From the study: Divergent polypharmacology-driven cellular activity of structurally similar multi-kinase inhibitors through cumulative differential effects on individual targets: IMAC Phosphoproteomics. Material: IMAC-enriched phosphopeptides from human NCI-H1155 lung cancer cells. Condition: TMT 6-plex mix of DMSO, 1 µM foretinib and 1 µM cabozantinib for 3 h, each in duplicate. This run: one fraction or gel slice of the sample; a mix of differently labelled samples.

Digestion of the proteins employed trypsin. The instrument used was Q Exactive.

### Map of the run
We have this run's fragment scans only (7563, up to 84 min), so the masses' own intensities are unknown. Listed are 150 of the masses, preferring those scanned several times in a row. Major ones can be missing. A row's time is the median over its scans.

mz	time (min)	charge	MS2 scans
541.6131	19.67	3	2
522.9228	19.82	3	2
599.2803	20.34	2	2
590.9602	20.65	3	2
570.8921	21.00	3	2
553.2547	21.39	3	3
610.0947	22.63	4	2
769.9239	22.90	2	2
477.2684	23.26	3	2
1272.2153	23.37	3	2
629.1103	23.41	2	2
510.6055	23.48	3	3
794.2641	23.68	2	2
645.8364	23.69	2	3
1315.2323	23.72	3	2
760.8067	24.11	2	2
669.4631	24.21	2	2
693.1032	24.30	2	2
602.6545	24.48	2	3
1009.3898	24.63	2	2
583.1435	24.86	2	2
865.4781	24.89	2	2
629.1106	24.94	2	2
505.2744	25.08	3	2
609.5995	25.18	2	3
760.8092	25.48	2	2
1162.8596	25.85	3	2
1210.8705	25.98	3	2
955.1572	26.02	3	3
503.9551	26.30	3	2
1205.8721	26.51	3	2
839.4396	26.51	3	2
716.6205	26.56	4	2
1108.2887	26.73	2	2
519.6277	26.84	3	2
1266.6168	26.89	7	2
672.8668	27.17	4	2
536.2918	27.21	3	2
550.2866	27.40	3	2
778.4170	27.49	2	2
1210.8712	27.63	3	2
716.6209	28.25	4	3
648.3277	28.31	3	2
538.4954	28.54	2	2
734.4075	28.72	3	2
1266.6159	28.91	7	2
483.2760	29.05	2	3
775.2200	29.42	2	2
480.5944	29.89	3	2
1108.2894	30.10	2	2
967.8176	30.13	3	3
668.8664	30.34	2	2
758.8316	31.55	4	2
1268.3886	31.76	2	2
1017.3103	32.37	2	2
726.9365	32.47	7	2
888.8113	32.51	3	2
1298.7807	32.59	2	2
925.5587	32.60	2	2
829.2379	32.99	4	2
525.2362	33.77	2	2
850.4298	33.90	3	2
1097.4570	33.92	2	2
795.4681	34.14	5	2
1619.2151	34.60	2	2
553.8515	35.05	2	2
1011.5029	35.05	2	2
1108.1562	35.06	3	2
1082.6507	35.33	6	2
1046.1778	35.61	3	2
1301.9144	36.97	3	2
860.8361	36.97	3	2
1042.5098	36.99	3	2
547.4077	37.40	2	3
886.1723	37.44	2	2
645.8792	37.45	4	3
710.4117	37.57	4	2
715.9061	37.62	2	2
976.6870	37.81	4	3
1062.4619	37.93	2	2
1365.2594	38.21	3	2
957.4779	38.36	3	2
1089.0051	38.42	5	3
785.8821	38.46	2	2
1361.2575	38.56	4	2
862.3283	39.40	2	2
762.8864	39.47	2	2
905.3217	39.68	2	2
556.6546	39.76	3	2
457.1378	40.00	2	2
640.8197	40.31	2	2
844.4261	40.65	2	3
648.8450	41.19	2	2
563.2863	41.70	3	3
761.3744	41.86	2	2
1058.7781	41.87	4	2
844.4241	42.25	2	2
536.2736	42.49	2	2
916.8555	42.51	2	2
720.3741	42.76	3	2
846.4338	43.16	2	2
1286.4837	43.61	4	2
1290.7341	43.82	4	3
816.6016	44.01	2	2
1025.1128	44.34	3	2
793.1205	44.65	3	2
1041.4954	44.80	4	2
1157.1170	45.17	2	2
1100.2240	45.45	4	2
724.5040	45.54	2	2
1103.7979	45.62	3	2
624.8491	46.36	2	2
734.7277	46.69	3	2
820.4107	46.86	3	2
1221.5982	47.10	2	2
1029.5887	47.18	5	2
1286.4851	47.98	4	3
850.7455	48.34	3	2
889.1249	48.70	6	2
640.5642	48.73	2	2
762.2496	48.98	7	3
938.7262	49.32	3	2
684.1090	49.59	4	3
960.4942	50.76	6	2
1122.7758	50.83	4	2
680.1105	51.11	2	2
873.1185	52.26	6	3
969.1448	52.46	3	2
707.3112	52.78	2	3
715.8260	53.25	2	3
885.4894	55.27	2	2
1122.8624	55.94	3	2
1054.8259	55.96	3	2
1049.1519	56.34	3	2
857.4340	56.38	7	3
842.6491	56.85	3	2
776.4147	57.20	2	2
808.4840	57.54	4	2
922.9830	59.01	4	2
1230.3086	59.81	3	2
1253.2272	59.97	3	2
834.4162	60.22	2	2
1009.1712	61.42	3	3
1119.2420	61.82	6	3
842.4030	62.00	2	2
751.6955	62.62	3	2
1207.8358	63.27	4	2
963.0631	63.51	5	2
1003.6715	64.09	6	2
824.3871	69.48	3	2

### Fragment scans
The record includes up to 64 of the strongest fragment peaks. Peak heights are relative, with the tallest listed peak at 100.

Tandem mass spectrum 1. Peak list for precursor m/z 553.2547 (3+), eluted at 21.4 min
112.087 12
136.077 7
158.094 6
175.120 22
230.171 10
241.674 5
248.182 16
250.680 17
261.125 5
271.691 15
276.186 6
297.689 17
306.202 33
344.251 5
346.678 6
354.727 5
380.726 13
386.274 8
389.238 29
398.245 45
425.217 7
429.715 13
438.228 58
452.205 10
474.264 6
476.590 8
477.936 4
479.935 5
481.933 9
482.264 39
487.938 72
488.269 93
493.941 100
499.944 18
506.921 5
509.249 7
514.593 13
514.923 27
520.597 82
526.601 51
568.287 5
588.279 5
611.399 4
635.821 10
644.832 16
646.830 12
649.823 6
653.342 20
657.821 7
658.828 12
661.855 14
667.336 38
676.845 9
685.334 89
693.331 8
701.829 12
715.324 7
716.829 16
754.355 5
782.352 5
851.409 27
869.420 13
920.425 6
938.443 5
Peak annotations: [(175.120, "y1"), (425.217, "y3"), (588.279, "y4"), (685.334, "y5"), (386.274, "b1"), (271.691, "b2^2+"), (158.094, "y1-17"), (754.355, "y6-98"), (851.409, "y7-98"), (611.399, "b3-98"), (306.202, "b3-98^2+"), (346.678, "b3-17^2+"), (354.727, "b4-98^2+"), (438.228, "b5-98^2+"), (568.287, "b7-98^2+"), (649.823, "b8-98^2+"), (693.331, "b9-98^2+"), (520.597, "precursor-98^3+"), (112.087, "immonium R-17"), (136.077, "immonium Y"), (230.171, "whole tag")]
Leading candidate: (tmt)-RRS(ph)PS(ph)PYYSR - 99%
From: Transformer-2 protein homolog alpha (TRA2A, Q13595) (or a close relative)

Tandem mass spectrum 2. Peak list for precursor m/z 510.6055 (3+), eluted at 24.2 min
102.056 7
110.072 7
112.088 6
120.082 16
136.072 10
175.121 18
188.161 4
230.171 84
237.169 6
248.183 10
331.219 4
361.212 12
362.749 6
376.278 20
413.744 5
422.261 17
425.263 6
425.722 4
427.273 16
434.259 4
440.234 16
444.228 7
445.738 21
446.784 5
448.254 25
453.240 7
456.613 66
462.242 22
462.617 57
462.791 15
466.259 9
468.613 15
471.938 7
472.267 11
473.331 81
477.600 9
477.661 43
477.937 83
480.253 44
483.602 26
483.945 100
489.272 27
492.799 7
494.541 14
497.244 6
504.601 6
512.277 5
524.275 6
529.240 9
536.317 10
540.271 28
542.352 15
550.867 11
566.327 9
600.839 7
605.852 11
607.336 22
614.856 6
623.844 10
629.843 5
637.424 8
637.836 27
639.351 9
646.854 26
Peak annotations: [(376.278, "y1"), (473.331, "y2"), (237.169, "y2^2+"), (540.271, "b2"), (529.240, "b6^2+"), (542.352, "y3-98"), (446.784, "y6-98^2+"), (480.253, "b6-98^2+"), (512.277, "a2"), (489.272, "precursor-64^3+"), (504.601, "precursor-18^3+"), (112.088, "immonium R-17"), (230.171, "whole tag")]
Leading candidate: (tmt)-M(ox)YPPRS(ph)PK(tmt) - 95%
From: Ataxin-2-like protein (ATXN2L, Q8WWM7)

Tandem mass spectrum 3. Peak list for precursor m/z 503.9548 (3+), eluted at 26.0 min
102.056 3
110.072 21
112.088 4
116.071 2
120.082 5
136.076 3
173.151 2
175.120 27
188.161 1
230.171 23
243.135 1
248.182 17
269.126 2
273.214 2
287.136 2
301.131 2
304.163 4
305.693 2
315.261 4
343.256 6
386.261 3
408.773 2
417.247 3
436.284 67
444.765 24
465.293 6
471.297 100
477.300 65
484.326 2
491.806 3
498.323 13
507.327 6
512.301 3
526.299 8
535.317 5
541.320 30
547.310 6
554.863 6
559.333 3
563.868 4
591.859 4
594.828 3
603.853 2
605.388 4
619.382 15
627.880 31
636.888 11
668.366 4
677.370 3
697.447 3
Peak annotations: [(175.120, "y1"), (304.163, "y2"), (417.247, "y3"), (436.284, "y5^2+"), (343.256, "b1"), (547.310, "b5^2+"), (603.853, "b6^2+"), (287.136, "y2-17"), (535.317, "y7-98^2+"), (541.320, "b3-98"), (498.323, "b5-98^2+"), (554.863, "b6-98^2+"), (619.382, "b7-98^2+"), (315.261, "a1"), (471.297, "precursor-98^3+"), (243.135, "LE internal"), (697.447, "PK(tmt)LE internal"), (102.056, "immonium E"), (112.088, "immonium R-17"), (230.171, "whole tag")]
Leading candidate: (tmt)-IES(ph)PK(tmt)LER - 98%
From: Heat shock protein 105 kDa (HSPH1, Q92598)

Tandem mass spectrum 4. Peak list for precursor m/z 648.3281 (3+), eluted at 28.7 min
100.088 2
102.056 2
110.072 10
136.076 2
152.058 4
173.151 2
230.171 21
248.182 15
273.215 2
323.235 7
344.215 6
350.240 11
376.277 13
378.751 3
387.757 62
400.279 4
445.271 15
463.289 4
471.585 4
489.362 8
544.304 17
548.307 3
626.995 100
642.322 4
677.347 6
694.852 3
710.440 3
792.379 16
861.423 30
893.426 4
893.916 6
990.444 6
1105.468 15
Peak annotations: [(376.277, "y1"), (489.362, "y2"), (323.235, "y3^2+"), (387.757, "y4^2+"), (445.271, "y5^2+"), (344.215, "b1"), (548.307, "b3"), (677.347, "b4"), (792.379, "b5"), (378.751, "y4-18^2+"), (990.444, "b7-64"), (1105.468, "b8-64"), (463.289, "a2"), (626.995, "precursor-64^3+"), (642.322, "precursor-18^3+"), (102.056, "immonium E"), (230.171, "whole tag")]
Leading candidate: (tmt)-NFGEDM(ox)DDERLK(tmt) - 99%
From: Polyadenylate-binding protein 1 (PABPC1, P11940) (or a close relative)

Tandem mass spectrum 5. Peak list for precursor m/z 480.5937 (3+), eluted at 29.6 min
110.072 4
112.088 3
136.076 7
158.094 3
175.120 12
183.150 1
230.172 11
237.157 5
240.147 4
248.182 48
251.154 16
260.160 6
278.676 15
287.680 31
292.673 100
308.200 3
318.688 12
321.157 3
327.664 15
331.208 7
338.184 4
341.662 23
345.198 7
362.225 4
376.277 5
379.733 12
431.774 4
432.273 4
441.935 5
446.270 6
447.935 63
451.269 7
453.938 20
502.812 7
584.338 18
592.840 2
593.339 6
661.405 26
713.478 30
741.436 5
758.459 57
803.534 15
Peak annotations: [(175.120, "y1"), (338.184, "y2"), (451.269, "y3"), (661.405, "y5"), (331.208, "y5^2+"), (758.459, "y6"), (379.733, "y6^2+"), (345.198, "b1"), (251.154, "b2^2+"), (341.662, "b3^2+"), (158.094, "y1-17"), (321.157, "y2-17"), (741.436, "y6-17"), (584.338, "b3-98"), (292.673, "b3-98^2+"), (446.270, "b6-98^2+"), (502.812, "b7-98^2+"), (447.935, "precursor-98^3+"), (308.200, "PPL internal"), (112.088, "immonium R-17"), (136.076, "immonium Y"), (230.172, "whole tag")]
Leading candidate: (tmt)-DRT(ph)PPLLYR - 99%
From: RNA-binding protein 15 (RBM15, Q96T37)

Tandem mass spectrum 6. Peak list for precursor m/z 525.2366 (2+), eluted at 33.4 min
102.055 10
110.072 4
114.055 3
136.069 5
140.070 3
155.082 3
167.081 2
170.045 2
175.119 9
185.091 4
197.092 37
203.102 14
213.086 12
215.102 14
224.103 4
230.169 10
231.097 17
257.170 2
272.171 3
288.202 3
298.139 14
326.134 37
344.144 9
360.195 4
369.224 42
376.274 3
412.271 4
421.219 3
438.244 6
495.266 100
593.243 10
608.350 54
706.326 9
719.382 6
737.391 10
Peak annotations: [(175.119, "y1"), (272.171, "y2"), (369.224, "y3"), (593.243, "y5"), (706.326, "y6"), (114.055, "b1"), (215.102, "b2"), (344.144, "b3"), (438.244, "y4-98"), (495.266, "y5-98"), (608.350, "y6-98"), (737.391, "y7-98"), (197.092, "b2-18"), (326.134, "b3-18"), (203.102, "TE-28 internal"), (213.086, "TE-18 internal"), (231.097, "TE internal"), (102.055, "immonium E")]
Leading candidate: (ac)-ATEIGS(ph)PPR - 99%
From: pre-mRNA 3' end processing protein WDR33 (WDR33, Q9C0J8)

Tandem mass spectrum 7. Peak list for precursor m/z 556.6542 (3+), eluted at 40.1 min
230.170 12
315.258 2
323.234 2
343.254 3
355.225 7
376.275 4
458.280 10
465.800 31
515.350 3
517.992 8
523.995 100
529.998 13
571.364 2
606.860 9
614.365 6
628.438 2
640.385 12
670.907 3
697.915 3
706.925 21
Peak annotations: [(376.275, "y1"), (323.234, "y3^2+"), (465.800, "y6^2+"), (343.254, "b1"), (458.280, "b2"), (571.364, "b3"), (515.350, "y2-17"), (628.438, "y3-17"), (614.365, "y9-98^2+"), (640.385, "b4-98"), (315.258, "a1"), (523.995, "precursor-98^3+"), (230.170, "whole tag")]
Leading candidate: (tmt)-IDIS(ph)PSTLRK(tmt) - 98%
From: Bcl-2-associated transcription factor 1 (BCLAF1, Q9NYF8)

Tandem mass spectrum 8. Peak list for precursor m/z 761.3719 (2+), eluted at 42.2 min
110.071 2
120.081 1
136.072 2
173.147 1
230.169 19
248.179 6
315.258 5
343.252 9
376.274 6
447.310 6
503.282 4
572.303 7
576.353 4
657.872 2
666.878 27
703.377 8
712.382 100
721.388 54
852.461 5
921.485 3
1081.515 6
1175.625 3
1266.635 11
Peak annotations: [(376.274, "y1"), (447.310, "y2"), (576.353, "y3"), (852.461, "y5"), (343.252, "b1"), (503.282, "b2"), (921.485, "y6-98"), (1081.515, "y7-98"), (572.303, "b3-98"), (315.258, "a1"), (712.382, "precursor-98^2+"), (120.081, "immonium F"), (230.169, "whole tag")]
Leading candidate: (tmt)-IC(cam)S(ph)FEEAK(tmt) - 99%
From: Serine/threonine-protein phosphatase 2B catalytic subunit beta isoform (PPP3CB, P16298)

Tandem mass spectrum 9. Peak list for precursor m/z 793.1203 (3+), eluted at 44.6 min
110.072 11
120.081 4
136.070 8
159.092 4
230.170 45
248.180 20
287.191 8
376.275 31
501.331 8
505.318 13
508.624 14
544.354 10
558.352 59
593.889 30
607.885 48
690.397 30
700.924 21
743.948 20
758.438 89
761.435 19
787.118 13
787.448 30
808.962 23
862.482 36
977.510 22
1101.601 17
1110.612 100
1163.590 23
Peak annotations: [(376.275, "y1"), (505.318, "y2"), (690.397, "y4"), (761.435, "y5"), (862.482, "y6"), (977.510, "y7"), (1163.590, "y8"), (287.191, "b1"), (501.331, "b5^2+"), (558.352, "b6^2+"), (607.885, "b7^2+"), (700.924, "b8^2+"), (758.438, "b9^2+"), (808.962, "b10^2+"), (787.118, "precursor-18^3+"), (787.448, "precursor-17^3+"), (120.081, "immonium F"), (159.092, "immonium W"), (230.170, "whole tag")]
Leading candidate: (tmt)-GPIK(tmt)FNVWDTAGQEK(tmt) - 99%
From: GTP-binding nuclear protein Ran (RAN, P62826)

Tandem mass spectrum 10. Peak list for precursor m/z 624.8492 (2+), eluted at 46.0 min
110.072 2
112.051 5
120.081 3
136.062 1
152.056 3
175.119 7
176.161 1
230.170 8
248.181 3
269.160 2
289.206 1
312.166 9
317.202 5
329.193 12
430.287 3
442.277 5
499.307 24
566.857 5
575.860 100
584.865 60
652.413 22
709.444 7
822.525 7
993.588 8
Peak annotations: [(175.119, "y1"), (329.193, "y3"), (442.277, "y4"), (652.413, "y6"), (317.202, "b1"), (430.287, "b2"), (312.166, "y3-17"), (499.307, "b3-98"), (709.444, "b5-98"), (822.525, "b6-98"), (289.206, "a1"), (575.860, "precursor-98^2+"), (230.170, "whole tag")]
Leading candidate: (tmt)-SLS(ph)PILPGR - 99%
From: Rho guanine nucleotide exchange factor 18 (ARHGEF18, Q6ZSZ5)

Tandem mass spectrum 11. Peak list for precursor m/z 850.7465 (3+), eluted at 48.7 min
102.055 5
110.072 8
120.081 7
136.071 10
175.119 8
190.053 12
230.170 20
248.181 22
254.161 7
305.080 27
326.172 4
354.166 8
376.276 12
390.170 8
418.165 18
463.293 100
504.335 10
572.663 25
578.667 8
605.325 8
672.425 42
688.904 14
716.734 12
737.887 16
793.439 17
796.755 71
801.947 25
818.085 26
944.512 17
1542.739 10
Peak annotations: [(376.276, "y1"), (504.335, "y3"), (672.425, "y5"), (463.293, "y7^2+"), (737.887, "y11^2+"), (190.053, "b1"), (305.080, "b2"), (418.165, "b3"), (688.904, "y11-98^2+"), (801.947, "y13-98^2+"), (944.512, "y16-98^2+"), (354.166, "b3-64"), (390.170, "a3"), (818.085, "precursor-98^3+"), (254.161, "PR internal"), (326.172, "DLP internal"), (102.055, "immonium E"), (120.081, "immonium F"), (230.170, "whole tag")]
Leading candidate: (ac)-M(ox)DLFGDLPEPERS(ph)PRPAAGK(tmt) - 99%
From: Integrin-linked kinase-associated serine/threonine phosphatase 2C (ILKAP, Q9H0C8)

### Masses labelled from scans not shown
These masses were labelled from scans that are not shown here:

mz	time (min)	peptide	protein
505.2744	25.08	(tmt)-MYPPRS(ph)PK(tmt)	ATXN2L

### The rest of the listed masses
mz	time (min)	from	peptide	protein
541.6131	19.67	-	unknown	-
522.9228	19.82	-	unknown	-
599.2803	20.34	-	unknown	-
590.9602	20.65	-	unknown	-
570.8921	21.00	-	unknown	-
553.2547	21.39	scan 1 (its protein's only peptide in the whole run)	(tmt)-RRS(ph)PS(ph)PYYSR	TRA2A (or a close relative) (rests on one peptide)
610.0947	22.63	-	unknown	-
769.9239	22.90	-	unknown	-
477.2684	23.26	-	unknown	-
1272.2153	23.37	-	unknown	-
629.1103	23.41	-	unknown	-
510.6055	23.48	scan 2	(tmt)-M(ox)YPPRS(ph)PK(tmt)	ATXN2L
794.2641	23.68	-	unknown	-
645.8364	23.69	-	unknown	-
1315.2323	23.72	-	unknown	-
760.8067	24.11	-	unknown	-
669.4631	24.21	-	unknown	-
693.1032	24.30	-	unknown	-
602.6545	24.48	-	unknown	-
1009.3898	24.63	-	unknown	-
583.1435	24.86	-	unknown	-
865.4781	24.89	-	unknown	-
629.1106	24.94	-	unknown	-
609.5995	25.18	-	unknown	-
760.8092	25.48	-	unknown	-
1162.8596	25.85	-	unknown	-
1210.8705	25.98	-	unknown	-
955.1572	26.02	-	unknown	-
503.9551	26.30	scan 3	(tmt)-IES(ph)PK(tmt)LER	HSPH1
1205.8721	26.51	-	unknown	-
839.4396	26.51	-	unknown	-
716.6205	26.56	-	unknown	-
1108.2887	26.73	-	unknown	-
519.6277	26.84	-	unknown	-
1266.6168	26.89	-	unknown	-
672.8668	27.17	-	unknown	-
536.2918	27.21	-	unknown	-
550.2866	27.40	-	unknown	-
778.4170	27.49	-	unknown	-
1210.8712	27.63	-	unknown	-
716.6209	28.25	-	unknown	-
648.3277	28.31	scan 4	(tmt)-NFGEDM(ox)DDERLK(tmt)	PABPC1 (or a close relative)
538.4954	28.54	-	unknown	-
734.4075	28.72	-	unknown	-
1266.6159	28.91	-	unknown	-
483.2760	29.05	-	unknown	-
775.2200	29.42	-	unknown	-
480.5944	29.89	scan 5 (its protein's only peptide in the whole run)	(tmt)-DRT(ph)PPLLYR	RBM15 (rests on one peptide)
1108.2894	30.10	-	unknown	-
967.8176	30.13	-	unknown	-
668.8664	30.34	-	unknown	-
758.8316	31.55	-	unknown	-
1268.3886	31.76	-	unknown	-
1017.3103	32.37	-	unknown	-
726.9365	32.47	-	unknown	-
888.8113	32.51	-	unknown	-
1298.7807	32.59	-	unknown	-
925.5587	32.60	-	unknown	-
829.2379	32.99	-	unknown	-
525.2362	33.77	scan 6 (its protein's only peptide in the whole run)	(ac)-ATEIGS(ph)PPR	WDR33 (rests on one peptide)
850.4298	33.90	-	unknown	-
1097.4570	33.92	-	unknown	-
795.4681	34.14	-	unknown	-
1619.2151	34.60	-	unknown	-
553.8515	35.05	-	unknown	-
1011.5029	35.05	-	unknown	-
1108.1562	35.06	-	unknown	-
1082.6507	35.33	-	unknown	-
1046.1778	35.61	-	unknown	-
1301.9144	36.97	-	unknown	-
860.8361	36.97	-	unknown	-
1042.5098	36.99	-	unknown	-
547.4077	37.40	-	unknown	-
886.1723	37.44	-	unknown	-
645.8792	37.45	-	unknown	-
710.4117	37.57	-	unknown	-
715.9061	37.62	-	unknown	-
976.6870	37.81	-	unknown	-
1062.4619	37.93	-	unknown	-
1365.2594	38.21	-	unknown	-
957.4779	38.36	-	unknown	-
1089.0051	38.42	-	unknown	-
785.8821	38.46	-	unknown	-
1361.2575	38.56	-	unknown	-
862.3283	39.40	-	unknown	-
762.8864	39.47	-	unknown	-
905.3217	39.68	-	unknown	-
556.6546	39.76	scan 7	(tmt)-IDIS(ph)PSTLRK(tmt)	BCLAF1
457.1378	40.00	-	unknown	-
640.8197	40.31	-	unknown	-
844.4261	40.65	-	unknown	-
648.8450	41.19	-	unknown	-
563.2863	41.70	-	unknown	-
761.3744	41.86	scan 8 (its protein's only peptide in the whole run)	(tmt)-IC(cam)S(ph)FEEAK(tmt)	PPP3CB (rests on one peptide)
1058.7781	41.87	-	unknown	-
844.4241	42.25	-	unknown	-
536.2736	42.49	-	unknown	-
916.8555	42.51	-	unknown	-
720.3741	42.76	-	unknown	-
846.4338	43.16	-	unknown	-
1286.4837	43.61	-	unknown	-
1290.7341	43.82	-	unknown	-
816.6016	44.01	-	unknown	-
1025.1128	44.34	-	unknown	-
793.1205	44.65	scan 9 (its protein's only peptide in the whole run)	(tmt)-GPIK(tmt)FNVWDTAGQEK(tmt)	RAN (rests on one peptide)
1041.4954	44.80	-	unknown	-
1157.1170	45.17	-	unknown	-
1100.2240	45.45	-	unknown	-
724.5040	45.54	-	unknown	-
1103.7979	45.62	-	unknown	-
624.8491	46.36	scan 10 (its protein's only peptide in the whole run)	(tmt)-SLS(ph)PILPGR	ARHGEF18 (rests on one peptide)
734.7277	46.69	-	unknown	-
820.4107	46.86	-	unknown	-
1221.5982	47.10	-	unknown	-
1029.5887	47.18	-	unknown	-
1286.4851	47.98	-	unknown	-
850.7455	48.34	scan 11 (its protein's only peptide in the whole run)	(ac)-M(ox)DLFGDLPEPERS(ph)PRPAAGK(tmt)	ILKAP (rests on one peptide)
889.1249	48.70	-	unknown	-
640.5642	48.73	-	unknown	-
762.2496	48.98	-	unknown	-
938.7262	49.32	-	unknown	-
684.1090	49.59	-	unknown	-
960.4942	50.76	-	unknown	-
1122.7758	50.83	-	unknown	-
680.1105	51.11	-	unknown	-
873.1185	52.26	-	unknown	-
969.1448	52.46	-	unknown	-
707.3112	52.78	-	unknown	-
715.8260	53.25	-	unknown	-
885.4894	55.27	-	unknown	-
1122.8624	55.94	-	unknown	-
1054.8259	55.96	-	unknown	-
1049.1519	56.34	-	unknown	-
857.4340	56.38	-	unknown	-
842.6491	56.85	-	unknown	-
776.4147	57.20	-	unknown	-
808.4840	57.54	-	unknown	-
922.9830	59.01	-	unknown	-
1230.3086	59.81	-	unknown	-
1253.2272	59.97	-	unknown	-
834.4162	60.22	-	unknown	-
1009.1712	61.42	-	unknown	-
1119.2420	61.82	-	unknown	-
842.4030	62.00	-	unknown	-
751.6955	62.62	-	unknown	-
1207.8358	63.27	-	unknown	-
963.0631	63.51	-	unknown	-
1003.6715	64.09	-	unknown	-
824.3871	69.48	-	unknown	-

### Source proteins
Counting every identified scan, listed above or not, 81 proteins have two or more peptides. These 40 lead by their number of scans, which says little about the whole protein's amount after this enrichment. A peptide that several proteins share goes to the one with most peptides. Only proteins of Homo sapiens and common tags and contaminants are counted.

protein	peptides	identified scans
Serine/arginine repetitive matrix protein 2 (SRRM2, Q9UQ35)	12	15
Polyadenylate-binding protein 1 (PABPC1, P11940) (or a close relative)	3	10
Eukaryotic translation initiation factor 5B (EIF5B, O60841)	3	7
Stathmin (STMN1, P16949)	4	6
Ataxin-2-like protein (ATXN2L, Q8WWM7)	3	6
Histone H2B type 1-D (H2BC5, P58876) (or a close relative)	4	5
Microtubule-associated protein 1B (MAP1B, P46821)	4	5
Heterogeneous nuclear ribonucleoprotein A1 (HNRNPA1, P09651) (or a close relative)	4	5
Serine/arginine repetitive matrix protein 1 (SRRM1, Q8IYB3)	2	5
Nucleolin (NCL, P19338)	4	4
Elongation factor 1-alpha 1 (EEF1A1, P68104) (or a close relative)	3	4
Heat shock cognate 71 kDa protein (HSPA8, P11142)	3	4
Peptidyl-prolyl cis-trans isomerase A (PPIA, P62937)	3	4
La-related protein 1 (LARP1, Q6PKG0)	3	4
Isoform 3 of Nucleoside diphosphate kinase B (NME2, P22392-2) (or a close relative)	3	4
Pericentriolar material 1 protein (PCM1, Q15154)	2	4
Interferon-inducible double-stranded RNA-dependent protein kinase activator A (PRKRA, O75569)	2	4
Heterogeneous nuclear ribonucleoprotein D0 (HNRNPD, Q14103)	3	3
Tropomyosin alpha-4 chain (TPM4, P67936)	3	3
Heterogeneous nuclear ribonucleoproteins A2/B1 (HNRNPA2B1, P22626)	3	3
DNA polymerase alpha catalytic subunit (POLA1, P09884)	3	3
Apoptotic chromatin condensation inducer in the nucleus (ACIN1, Q9UKV3)	3	3
Calmodulin-1 (CALM1, P0DP23)	2	3
Small ribosomal subunit protein uS8 (RPS15A, P62244)	2	3
Creatine kinase B-type (CKB, P12277)	2	3
DNA replication licensing factor MCM2 (MCM2, P49736)	2	3
Large ribosomal subunit protein P2 (RPLP2, P05387)	2	3
Nuclear ubiquitous casein and cyclin-dependent kinase substrate 1 (NUCKS1, Q9H1E3)	2	3
E3 SUMO-protein ligase RanBP2 (RANBP2, P49792)	2	3
Heat shock protein 105 kDa (HSPH1, Q92598)	2	3
Transcription elongation factor A protein 1 (TCEA1, P23193)	2	3
Superoxide dismutase [Cu-Zn] (SOD1, P00441)	2	3
Nucleolar and coiled-body phosphoprotein 1 (NOLC1, Q14978)	2	3
Prothymosin alpha (PTMA, P06454)	2	3
DNA (cytosine-5)-methyltransferase 1 (DNMT1, P26358)	2	2
Heterogeneous nuclear ribonucleoprotein R (HNRNPR, O43390)	2	2
DNA replication licensing factor MCM3 (MCM3, P25205)	2	2
Spliceosome associated factor 3, U4/U6 recycling protein (SART3, Q15020)	2	2
Tubulin beta-3 chain (TUBB3, Q13509) (or a close relative)	2	2
Thyroid hormone receptor-associated protein 3 (THRAP3, Q9Y2W1)	2	2